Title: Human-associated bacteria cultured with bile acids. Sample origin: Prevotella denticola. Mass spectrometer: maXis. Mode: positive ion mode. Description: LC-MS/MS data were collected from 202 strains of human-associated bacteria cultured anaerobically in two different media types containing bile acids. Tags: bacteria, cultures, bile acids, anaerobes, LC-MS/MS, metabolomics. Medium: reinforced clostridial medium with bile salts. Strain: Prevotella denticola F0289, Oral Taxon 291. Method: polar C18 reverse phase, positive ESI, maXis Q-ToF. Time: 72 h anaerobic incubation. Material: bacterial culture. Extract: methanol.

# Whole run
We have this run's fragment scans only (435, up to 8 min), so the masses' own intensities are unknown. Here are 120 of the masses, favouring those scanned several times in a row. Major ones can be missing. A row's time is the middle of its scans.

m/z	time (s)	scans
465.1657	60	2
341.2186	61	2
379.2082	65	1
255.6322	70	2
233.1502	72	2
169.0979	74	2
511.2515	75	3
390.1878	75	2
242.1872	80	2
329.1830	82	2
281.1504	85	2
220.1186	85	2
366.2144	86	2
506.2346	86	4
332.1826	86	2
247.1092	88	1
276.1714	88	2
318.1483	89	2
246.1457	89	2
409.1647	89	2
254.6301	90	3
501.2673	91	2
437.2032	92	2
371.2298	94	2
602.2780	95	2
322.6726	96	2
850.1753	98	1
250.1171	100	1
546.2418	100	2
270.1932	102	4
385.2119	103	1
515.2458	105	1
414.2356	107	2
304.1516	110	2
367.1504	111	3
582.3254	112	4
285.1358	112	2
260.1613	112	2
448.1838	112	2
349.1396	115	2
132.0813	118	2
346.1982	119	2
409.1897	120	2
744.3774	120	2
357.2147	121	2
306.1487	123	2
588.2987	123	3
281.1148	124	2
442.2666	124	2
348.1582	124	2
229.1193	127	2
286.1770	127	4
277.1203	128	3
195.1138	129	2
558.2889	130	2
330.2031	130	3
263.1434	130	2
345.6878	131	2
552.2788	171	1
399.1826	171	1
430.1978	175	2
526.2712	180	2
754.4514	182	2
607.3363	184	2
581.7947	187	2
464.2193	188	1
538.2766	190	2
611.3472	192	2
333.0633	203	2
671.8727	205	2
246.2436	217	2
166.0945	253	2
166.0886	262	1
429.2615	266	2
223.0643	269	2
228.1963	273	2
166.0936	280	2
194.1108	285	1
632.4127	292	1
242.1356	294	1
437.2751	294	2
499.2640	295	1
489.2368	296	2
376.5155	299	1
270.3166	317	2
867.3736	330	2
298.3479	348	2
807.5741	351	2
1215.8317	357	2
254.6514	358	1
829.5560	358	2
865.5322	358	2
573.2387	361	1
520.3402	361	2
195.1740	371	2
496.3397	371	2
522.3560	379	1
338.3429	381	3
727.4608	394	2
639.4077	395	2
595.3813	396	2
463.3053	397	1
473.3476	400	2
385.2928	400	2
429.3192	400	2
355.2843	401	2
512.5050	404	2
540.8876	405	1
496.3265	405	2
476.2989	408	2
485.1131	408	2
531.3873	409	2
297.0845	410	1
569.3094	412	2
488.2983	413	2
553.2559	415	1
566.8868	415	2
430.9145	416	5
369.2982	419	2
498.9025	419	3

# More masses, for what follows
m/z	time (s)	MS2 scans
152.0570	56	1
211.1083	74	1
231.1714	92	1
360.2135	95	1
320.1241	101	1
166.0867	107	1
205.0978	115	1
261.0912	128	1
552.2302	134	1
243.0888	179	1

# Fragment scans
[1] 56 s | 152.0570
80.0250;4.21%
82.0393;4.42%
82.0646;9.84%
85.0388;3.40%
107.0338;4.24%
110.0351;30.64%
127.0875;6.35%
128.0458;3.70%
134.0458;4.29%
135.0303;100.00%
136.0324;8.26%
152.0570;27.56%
Tentative: guanine (C5H5N5O, [M+H]+), Nc1nc(=O)c2[nH]cnc2[nH]1, or a close isomer. Alternative with the same formula: Isoguanine (Nc1nc(=O)[nH]c2nc[nH]c12).
Annotated peaks:
  152.0570 = C5H6N5O+ precursor
  135.0303 = C5H3N4O+ loss of NH3
  134.0458 = C5H4N5+ loss of H2O
  110.0351 = C4H4N3O+ loss of CH2N2

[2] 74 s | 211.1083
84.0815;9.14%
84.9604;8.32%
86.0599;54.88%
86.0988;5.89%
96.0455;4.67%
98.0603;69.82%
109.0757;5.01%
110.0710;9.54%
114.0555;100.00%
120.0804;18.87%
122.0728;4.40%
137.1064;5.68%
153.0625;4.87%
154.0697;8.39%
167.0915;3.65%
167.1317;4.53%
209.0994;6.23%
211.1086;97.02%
Tentatively Cyclic-Pro-hyp, O=C1C2CC(O)CN2C(=O)C2CCCN12 or a related isomer (C10H14N2O3, [M+H]+). Confidence 0.61.
Annotated peaks:
  211.1086 = C10H15N2O3+ precursor
  137.1064 = C8H13N2+ loss of C2H2O3
  120.0804 = C8H10N+ loss of C2H5NO3
  114.0555 = C5H8NO2+ loss of C5H7NO
  109.0757 = C6H9N2+
  98.0603 = C5H8NO+
  86.0599 = C4H8NO+
  84.0815 = C5H10N+

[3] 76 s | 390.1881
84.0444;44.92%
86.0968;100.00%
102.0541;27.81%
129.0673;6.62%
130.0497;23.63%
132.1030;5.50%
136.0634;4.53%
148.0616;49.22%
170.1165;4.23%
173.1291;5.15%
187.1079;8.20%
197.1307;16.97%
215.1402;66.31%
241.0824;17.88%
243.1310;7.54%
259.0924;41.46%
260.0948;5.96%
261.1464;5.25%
Tentatively Glu-Leu-Glu, CC(C)CC(NC(=O)C(N)CCC(=O)O)C(=O)NC(CCC(=O)O)C(=O)O or a related isomer (C16H27N3O8, [M+H]+). Confidence 0.60.
Annotated peaks:
  259.0924 = C10H15N2O6+
  241.0824 = C10H13N2O5+
  215.1402 = C10H19N2O3+
  187.1079 = C8H15N2O3+
  173.1291 = C8H17N2O2+
  130.0497 = C5H8NO3+
  102.0541 = C4H8NO2+
  86.0968 = C5H12N+
  84.0444 = C4H6NO+

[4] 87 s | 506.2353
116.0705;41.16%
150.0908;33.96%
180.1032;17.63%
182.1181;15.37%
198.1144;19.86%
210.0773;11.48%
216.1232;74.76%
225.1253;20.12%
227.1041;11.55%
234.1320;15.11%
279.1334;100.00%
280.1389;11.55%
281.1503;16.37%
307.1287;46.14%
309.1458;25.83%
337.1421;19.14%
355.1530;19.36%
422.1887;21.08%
Ion C21H36N3O11+, likely [M+H]+ of C21H35N3O11; structure open. Confidence 0.75.
Ranked candidates for C21H35N3O11 [M+H]+:
  CC(C)C(NCC(=O)C(O)C(O)C(O)CO)C(=O)NC(CCC(=O)O)C(=O)N1CCCC1C(=O)O (in silico) 13%
  other 87%
Annotated peaks:
  422.1887 = C17H30N2O10+•
  355.1530 = C19H21N3O4+•
  309.1458 = C15H21N2O5+
  281.1503 = C14H21N2O4+
  279.1334 = C14H19N2O4+
  227.1041 = C13H13N3O+•
  225.1253 = C14H15N3+•
  216.1232 = C10H18NO4+
  198.1144 = C13H14N2+•
  182.1181 = C10H16NO2+
  150.0908 = C9H12NO+
  116.0705 = C5H10NO2+

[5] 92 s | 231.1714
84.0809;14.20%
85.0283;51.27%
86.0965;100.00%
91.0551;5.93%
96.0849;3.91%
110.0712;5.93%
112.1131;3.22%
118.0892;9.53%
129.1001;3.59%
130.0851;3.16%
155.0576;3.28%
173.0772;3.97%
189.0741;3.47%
Tentatively ValylIsoleucine, CCC(C)C(NC(=O)C(N)C(C)C)C(=O)O or a related isomer (C11H22N2O3, [M+H]+). Confidence 0.58.
Annotated peaks:
  91.0551 = C7H7+
  86.0965 = C5H12N+
  85.0283 = C4H5O2+
  84.0809 = C5H10N+

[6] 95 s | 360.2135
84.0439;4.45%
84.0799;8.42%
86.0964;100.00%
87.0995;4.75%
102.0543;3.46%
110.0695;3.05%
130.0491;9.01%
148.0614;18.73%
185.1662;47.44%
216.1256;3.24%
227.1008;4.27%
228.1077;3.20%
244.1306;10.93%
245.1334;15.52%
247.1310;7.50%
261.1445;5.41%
Tentatively Leu-Val-Glu, CC(C)CC(N)C(=O)NC(C(=O)NC(CCC(=O)O)C(=O)O)C(C)C or a related isomer (C16H29N3O6, [M+H]+). Confidence 0.52. Likely class: Polypeptides.
Ranked candidates for C16H29N3O6 [M+H]+:
  Leu-Val-Glu, CC(C)CC(N)C(=O)NC(C(=O)NC(CCC(=O)O)C(=O)O)C(C)C 29%
  Ile-Val-Glu, CCC(C)C(N)C(=O)NC(C(=O)NC(CCC(=O)O)C(=O)O)C(C)C 13%
  other 58%
Annotated peaks:
  261.1445 = C11H21N2O5+ loss of C5H9NO
  148.0614 = C5H10NO4+
  130.0491 = C5H8NO3+
  86.0964 = C5H12N+
  84.0799 = C5H10N+
  84.0439 = C4H6NO+

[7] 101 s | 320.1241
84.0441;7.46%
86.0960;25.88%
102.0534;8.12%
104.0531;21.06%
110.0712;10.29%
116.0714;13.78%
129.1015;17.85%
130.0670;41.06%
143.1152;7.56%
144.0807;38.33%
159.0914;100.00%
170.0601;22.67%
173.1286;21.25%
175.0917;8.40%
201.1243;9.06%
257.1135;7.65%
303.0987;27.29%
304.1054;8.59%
Likely Tryptophyl-Aspartate, NC(Cc1c[nH]c2ccccc12)C(=O)NC(CC(=O)O)C(=O)O or a close isomer (C15H17N3O5, [M+H]+). Confidence 0.72.
Annotated peaks:
  303.0987 = C15H15N2O5+ loss of NH3
  170.0601 = C11H8NO+
  159.0914 = C10H11N2+
  144.0807 = C10H10N+
  129.1015 = C6H13N2O+
  116.0714 = C5H10NO2+
  110.0712 = C5H8N3+
  86.0960 = C5H12N+
  84.0441 = C4H6NO+

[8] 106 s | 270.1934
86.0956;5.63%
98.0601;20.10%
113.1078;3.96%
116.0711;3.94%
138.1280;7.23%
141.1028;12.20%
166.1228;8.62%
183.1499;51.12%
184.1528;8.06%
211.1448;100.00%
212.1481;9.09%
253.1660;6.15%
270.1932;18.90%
Ion C12H24N5O2+, likely [M+H]+ of C12H23N5O2; structure open. Confidence 0.98.
Ranked candidates for C12H23N5O2 [M+H]+:
  cyclo(L-Leu-Arg), CC(C)CC1NC(=O)C(CCCNC(=N)N)NC1=O 44%
  CCC(C)C1NC(=O)C(CCCNC(=N)N)NC1=O (in silico) 7%
  other 49%
Annotated peaks:
  270.1932 = C12H24N5O2+ precursor
  253.1660 = C12H21N4O2+ loss of NH3
  211.1448 = C11H19N2O2+ loss of CH5N3
  183.1499 = C10H19N2O+ loss of C2H5N3O
  166.1228 = C10H16NO+
  141.1028 = C7H13N2O+
  138.1280 = C9H16N+
  98.0601 = C5H8NO+
  86.0956 = C5H12N+

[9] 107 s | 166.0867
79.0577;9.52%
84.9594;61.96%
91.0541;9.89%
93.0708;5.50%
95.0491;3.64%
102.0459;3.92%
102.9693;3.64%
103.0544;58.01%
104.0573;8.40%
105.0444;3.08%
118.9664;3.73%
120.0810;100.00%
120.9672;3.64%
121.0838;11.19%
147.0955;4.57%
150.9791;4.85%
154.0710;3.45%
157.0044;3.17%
[M+H]+ of C9H11NO2, probably Phenylalanine, NC(Cc1ccccc1)C(=O)O. A better scan would help confirm this. Confidence 0.80.
Ranked candidates for C9H11NO2 [M+H]+:
  Phenylalanine, NC(Cc1ccccc1)C(=O)O 80%
  other 20%
Annotated peaks:
  120.0810 = C8H10N+ phenylalanine immonium
  103.0544 = C8H7+ loss of CH5NO2
  93.0708 = C7H9+ (*Cc1ccccc1)
  91.0541 = C7H7+ benzyl/tropylium

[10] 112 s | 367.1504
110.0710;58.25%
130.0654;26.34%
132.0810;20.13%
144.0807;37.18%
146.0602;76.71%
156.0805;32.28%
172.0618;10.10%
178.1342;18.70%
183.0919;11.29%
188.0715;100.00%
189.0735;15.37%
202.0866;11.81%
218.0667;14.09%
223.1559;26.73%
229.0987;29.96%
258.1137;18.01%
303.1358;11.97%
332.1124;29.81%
Likely 1-beta-D-Glucopyranosyl-L-tryptophan, NC(Cc1cn(C2OC(CO)C(O)C(O)C2O)c2ccccc12)C(=O)O or a close isomer (C17H22N2O7, [M+H]+). Confidence 0.70.
Ranked candidates for C17H22N2O7 [M+H]+:
  1-beta-D-Glucopyranosyl-L-tryptophan, NC(Cc1cn(C2OC(CO)C(O)C(O)C2O)c2ccccc12)C(=O)O 16%
  Tryptophan 2-C-mannoside, NC(Cc1c(C2OC(CO)C(O)C(O)C2O)[nH]c2ccccc12)C(=O)O 5%
  other 79%
Annotated peaks:
  332.1124 = C17H18NO6+ loss of H2O + NH3
  258.1137 = C15H16NO3+
  223.1559 = C13H21NO2+•
  218.0667 = C8H12NO6+
  202.0866 = C12H12NO2+
  188.0715 = C11H10NO2+
  183.0919 = C12H11N2+
  178.1342 = C12H18O+•
  156.0805 = C11H10N+
  146.0602 = C9H8NO+
  144.0807 = C10H10N+
  132.0810 = C9H10N+
  130.0654 = C9H8N+

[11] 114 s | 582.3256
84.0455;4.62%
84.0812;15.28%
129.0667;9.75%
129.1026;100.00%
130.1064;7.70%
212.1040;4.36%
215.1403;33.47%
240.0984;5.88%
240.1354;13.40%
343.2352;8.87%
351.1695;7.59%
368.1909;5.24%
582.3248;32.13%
Ion C26H44N7O8+, likely [M+H]+ of C26H43N7O8; structure open. Confidence 0.98.
Annotated peaks:
  582.3248 = C26H44N7O8+ precursor
  215.1403 = C10H19N2O3+
  129.1026 = C6H13N2O+
  129.0667 = C5H9N2O2+
  84.0812 = C5H10N+

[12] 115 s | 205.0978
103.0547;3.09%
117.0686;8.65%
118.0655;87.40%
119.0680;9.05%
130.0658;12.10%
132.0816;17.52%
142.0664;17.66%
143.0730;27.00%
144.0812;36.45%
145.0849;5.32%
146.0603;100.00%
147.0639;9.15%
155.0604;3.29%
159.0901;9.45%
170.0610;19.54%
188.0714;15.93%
Neutral formula C11H12N2O2 ([M+H]+); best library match Tryptophan, SMILES NC(Cc1c[nH]c2ccccc12)C(=O)O. No standard was run, so an isomer is possible.
Annotated peaks:
  188.0714 = C11H10NO2+ loss of NH3
  170.0610 = C11H8NO+ loss of H2O + NH3
  146.0603 = C9H8NO+ loss of C2H5NO
  144.0812 = C10H10N+ loss of CH3NO2
  143.0730 = C10H9N+•
  132.0816 = C9H10N+ (*Cc1c[nH]c2ccccc12)
  130.0658 = C9H8N+ indolylmethyl (quinolinium)
  118.0655 = C8H8N+ (*c1c[nH]c2ccccc12)

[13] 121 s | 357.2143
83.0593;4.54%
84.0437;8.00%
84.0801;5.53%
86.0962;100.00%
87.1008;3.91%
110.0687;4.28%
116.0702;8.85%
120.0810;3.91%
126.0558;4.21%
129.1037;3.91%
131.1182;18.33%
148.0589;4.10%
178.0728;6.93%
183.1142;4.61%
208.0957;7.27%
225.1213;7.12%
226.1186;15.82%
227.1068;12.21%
Tentatively Ile-Gln-Pro, CCC(C)C(N)C(=O)NC(CCC(N)=O)C(=O)N1CCCC1C(=O)O or a related isomer (C16H28N4O5, [M+H]+). Confidence 0.50. Likely class: Carboxylic acids and derivatives.
Annotated peaks:
  226.1186 = C10H16N3O3+
  131.1182 = C6H15N2O+
  126.0558 = C6H8NO2+
  116.0702 = C5H10NO2+
  86.0962 = C5H12N+
  84.0801 = C5H10N+
  84.0437 = C4H6NO+

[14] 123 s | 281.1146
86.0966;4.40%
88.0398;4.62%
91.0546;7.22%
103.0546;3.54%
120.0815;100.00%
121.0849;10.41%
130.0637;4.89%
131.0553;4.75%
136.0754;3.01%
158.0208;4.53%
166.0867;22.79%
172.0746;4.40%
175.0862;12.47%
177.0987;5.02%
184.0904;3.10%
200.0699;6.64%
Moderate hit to Asp-Phe, NC(CC(=O)O)C(O)=NC(Cc1ccccc1)C(=O)O; C13H16N2O5 as [M+H]+. The formula is firmer than the structure.
Annotated peaks:
  200.0699 = C12H10NO2+
  175.0862 = C10H11N2O+
  166.0867 = C9H12NO2+
  120.0815 = C8H10N+
  103.0546 = C8H7+
  91.0546 = C7H7+
  88.0398 = C3H6NO2+

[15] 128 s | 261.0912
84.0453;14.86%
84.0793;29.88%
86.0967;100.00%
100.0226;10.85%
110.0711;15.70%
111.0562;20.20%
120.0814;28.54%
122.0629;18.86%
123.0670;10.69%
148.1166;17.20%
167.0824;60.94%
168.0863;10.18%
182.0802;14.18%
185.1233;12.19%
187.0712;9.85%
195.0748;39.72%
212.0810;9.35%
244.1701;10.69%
Tentatively PyroGlu-Met, CSCCC(NC(=O)C1CCC(=O)N1)C(=O)O or a related isomer (C10H16N2O4S, [M+H]+). A better scan would help confirm this. Confidence 0.51.
Ranked candidates for C10H16N2O4S [M+H]+:
  PyroGlu-Met, CSCCC(NC(=O)C1CCC(=O)N1)C(=O)O 11%
  other 89%
Annotated peaks:
  187.0712 = C7H11N2O4+ loss of C3H6S
  182.0802 = C9H12NO3+ loss of CH5NOS
  167.0824 = C8H11N2O2+ loss of C2H6O2S
  123.0670 = C7H9NO+•
  122.0629 = C4H12NOS+
  120.0814 = C8H10N+
  111.0562 = C5H7N2O+
  86.0967 = C5H12N+
  84.0453 = C4H6NO+

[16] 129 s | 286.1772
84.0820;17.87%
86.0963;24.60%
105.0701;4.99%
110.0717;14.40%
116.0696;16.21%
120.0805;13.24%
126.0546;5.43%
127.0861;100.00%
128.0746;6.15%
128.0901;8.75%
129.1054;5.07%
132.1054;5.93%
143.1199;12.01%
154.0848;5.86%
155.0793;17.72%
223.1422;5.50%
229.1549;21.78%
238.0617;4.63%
Ion C13H24N3O4+, likely [M+H]+ of C13H23N3O4; structure open. Confidence 0.95.
Ranked candidates for C13H23N3O4 [M+H]+:
  Gly-Pro-Ile, CCC(C)C(NC(=O)C1CCCN1C(=O)CN)C(=O)O 15%
  Gly-Pro-Leu, CC(C)CC(NC(=O)C1CCCN1C(=O)CN)C(=O)O 13%
  other 72%
Annotated peaks:
  229.1549 = C11H21N2O3+ loss of C2H3NO
  127.0861 = C6H11N2O+
  126.0546 = C6H8NO2+
  120.0805 = C8H10N+
  116.0696 = C5H10NO2+
  110.0717 = C5H8N3+
  105.0701 = C8H9+
  86.0963 = C5H12N+

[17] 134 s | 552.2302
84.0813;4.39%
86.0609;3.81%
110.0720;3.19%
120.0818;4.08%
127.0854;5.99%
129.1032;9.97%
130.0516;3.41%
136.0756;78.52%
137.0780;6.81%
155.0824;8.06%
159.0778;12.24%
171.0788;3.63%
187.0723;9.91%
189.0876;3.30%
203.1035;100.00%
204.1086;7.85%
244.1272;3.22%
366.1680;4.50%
Tentatively CC(NC(=O)C(N)CC(=O)O)C(=O)NC(Cc1ccc(O)cc1)C(=O)N1CCCC1C(=O)NC(CO)C(=O)O or a related isomer (C24H33N5O10, [M+H]+). Confidence 0.51.
Ranked candidates for C24H33N5O10 [M+H]+:
  CC(NC(=O)C(N)CC(=O)O)C(=O)NC(Cc1ccc(O)cc1)C(=O)N1CCCC1C(=O)NC(CO)C(=O)O 7%
  NCC(=O)NC(CCC(=O)O)C(=O)NC(Cc1ccc(O)cc1)C(=O)N1CCCC1C(=O)NC(CO)C(=O)O (in silico) 3%
  other 90%
Annotated peaks:
  203.1035 = C8H15N2O4+
  187.0723 = C7H11N2O4+
  155.0824 = C7H11N2O2+
  136.0756 = C8H10NO+
  129.1032 = C6H13N2O+
  84.0813 = C5H10N+

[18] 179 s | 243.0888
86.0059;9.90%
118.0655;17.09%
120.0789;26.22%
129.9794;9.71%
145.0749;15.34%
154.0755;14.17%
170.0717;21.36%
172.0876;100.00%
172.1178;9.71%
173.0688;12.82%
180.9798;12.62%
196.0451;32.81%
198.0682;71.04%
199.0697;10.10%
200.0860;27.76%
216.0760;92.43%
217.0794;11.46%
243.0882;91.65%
Tentatively lumichrome, Cc1cc2nc3[nH]c(=O)[nH]c(=O)c3nc2cc1C (C12H10N4O2, [M+H]+).

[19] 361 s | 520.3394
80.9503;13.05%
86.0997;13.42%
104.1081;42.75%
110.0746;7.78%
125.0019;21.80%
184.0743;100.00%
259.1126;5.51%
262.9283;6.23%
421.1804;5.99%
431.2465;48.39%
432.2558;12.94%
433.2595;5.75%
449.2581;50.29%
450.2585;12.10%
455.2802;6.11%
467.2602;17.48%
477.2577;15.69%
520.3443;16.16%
Lipid: LPC 18:2 (C26H50NO7P, [M+H]+).
Annotated peaks:
  520.3443 = C26H51NO7P+ precursor
  184.0743 = C5H15NO4P+

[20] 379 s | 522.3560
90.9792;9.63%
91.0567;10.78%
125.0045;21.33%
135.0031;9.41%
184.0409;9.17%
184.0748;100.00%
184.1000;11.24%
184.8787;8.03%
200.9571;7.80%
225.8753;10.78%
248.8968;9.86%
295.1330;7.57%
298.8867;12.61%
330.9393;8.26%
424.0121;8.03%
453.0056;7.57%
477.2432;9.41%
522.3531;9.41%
lysophosphatidylcholine; LPC 18:1; C26H52NO7P; [M+H]+.
Annotated peaks:
  522.3531 = C26H53NO7P+ precursor
  184.0748 = C12H10NO+

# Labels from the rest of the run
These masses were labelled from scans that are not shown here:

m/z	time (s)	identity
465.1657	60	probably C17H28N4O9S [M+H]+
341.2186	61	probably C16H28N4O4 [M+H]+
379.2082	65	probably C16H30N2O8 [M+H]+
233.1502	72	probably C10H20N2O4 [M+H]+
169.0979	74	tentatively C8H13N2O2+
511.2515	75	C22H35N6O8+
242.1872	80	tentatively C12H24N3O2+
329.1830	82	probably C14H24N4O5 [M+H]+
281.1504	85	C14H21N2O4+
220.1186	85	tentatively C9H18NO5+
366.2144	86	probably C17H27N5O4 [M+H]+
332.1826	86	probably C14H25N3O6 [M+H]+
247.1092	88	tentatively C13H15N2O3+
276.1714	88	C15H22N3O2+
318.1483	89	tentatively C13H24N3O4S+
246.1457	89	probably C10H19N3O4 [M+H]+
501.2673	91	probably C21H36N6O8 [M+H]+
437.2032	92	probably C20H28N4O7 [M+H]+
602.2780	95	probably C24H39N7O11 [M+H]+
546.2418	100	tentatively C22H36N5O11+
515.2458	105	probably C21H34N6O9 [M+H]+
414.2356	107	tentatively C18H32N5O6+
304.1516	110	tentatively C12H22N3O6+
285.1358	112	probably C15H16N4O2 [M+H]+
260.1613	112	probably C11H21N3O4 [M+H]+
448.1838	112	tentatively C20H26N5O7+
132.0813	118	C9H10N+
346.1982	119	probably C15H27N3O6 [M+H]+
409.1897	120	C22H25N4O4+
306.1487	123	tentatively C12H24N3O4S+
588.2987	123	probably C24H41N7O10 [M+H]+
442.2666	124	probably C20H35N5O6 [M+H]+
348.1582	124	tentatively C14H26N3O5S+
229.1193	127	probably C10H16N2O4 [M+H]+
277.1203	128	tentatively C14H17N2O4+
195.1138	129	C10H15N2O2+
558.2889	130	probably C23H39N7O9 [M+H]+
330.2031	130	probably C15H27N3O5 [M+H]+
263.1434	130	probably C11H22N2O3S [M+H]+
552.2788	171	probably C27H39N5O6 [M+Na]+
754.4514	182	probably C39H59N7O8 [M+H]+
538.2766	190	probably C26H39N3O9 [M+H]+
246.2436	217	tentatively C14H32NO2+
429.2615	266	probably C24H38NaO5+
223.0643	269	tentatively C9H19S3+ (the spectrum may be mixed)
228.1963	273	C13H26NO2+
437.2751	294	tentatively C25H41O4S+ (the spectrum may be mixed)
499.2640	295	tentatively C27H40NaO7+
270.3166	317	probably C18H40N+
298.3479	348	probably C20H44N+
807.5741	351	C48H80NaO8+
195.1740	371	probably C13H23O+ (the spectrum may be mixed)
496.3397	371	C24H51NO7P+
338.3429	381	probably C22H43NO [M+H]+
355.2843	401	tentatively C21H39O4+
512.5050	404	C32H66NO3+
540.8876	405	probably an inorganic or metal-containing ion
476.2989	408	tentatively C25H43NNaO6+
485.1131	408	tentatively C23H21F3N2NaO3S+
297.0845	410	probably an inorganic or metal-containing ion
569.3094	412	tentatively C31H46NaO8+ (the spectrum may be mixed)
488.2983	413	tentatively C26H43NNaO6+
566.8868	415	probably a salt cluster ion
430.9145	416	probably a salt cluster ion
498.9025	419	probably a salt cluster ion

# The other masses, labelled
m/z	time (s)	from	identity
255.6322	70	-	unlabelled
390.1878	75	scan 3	tentatively Glu-Leu-Glu or an isomer, C16H27N3O8 [M+H]+
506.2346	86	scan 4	probably C21H35N3O11 [M+H]+
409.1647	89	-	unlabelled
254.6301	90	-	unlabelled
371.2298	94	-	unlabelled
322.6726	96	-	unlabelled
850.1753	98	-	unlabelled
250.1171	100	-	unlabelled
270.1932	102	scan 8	probably C12H23N5O2 [M+H]+
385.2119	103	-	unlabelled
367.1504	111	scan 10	likely 1-beta-D-Glucopyranosyl-L-tryptophan or an isomer, C17H22N2O7 [M+H]+
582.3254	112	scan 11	probably C26H43N7O8 [M+H]+
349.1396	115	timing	probably [M+H-H2O]+ of the molecule that gives 367.1504 (likely 1-beta-D-Glucopyranosyl-L-tryptophan or an isomer)
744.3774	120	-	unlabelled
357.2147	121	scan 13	tentatively Ile-Gln-Pro or an isomer, C16H28N4O5 [M+H]+
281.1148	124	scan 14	tentatively Asp-Phe or an isomer, C13H16N2O5 [M+H]+
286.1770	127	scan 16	probably C13H23N3O4 [M+H]+
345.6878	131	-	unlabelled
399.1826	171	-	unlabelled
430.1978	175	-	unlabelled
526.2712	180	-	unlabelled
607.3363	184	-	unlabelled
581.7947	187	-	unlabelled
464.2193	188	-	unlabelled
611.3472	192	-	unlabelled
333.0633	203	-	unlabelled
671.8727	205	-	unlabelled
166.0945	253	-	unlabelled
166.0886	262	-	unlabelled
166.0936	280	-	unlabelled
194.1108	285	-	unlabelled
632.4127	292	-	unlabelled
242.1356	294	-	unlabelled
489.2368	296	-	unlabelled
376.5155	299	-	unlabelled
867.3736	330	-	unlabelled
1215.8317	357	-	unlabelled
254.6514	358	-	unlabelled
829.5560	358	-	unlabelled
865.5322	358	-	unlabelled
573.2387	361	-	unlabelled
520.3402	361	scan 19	LPC 18:2, C26H50NO7P [M+H]+
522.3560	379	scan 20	LPC 18:1, C26H52NO7P [M+H]+
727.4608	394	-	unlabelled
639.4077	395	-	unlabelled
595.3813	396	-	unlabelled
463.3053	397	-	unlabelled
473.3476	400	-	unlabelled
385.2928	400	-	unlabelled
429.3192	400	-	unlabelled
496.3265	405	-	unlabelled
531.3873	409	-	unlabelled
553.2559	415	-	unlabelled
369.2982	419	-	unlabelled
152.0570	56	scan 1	tentatively guanine or an isomer, C5H5N5O [M+H]+
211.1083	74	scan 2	tentatively Cyclic-Pro-hyp or an isomer, C10H14N2O3 [M+H]+
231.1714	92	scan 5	tentatively ValylIsoleucine or an isomer, C11H22N2O3 [M+H]+
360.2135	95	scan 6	tentatively Leu-Val-Glu or an isomer, C16H29N3O6 [M+H]+
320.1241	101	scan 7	likely Tryptophyl-Aspartate or an isomer, C15H17N3O5 [M+H]+
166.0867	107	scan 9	likely Phenylalanine, C9H11NO2 [M+H]+
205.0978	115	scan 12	putatively Tryptophan, C11H12N2O2 [M+H]+
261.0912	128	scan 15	tentatively PyroGlu-Met or an isomer, C10H16N2O4S [M+H]+
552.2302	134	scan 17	tentatively CC(NC(=O)C(N)CC(=O)O)C(=O)NC(Cc1ccc(O)cc1)C(=O)N1CCCC1C(=O)NC(CO)C(=O)O or an isomer, C24H33N5O10 [M+H]+
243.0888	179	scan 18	tentatively lumichrome, C12H10N4O2 [M+H]+

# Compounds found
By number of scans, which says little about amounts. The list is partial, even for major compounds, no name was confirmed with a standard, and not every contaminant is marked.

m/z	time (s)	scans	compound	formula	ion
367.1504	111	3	likely 1-beta-D-Glucopyranosyl-L-tryptophan or an isomer	C17H22N2O7	[M+H]+
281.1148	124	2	tentatively Asp-Phe or an isomer	C13H16N2O5	[M+H]+
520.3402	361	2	LPC 18:2	C26H50NO7P	[M+H]+
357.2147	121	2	tentatively Ile-Gln-Pro or an isomer	C16H28N4O5	[M+H]+
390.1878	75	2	tentatively Glu-Leu-Glu or an isomer	C16H27N3O8	[M+H]+
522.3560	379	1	LPC 18:1	C26H52NO7P	[M+H]+
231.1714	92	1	tentatively ValylIsoleucine or an isomer	C11H22N2O3	[M+H]+
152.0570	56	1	tentatively guanine or an isomer	C5H5N5O	[M+H]+
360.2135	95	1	tentatively Leu-Val-Glu or an isomer	C16H29N3O6	[M+H]+
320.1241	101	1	likely Tryptophyl-Aspartate or an isomer	C15H17N3O5	[M+H]+
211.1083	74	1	tentatively Cyclic-Pro-hyp or an isomer	C10H14N2O3	[M+H]+
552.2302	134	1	tentatively CC(NC(=O)C(N)CC(=O)O)C(=O)NC(Cc1ccc(O)cc1)C(=O)N1CCCC1C(=O)NC(CO)C(=O)O or an isomer	C24H33N5O10	[M+H]+
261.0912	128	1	tentatively PyroGlu-Met or an isomer	C10H16N2O4S	[M+H]+
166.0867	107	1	likely Phenylalanine	C9H11NO2	[M+H]+
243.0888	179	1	tentatively lumichrome	C12H10N4O2	[M+H]+
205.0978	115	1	putatively Tryptophan	C11H12N2O2	[M+H]+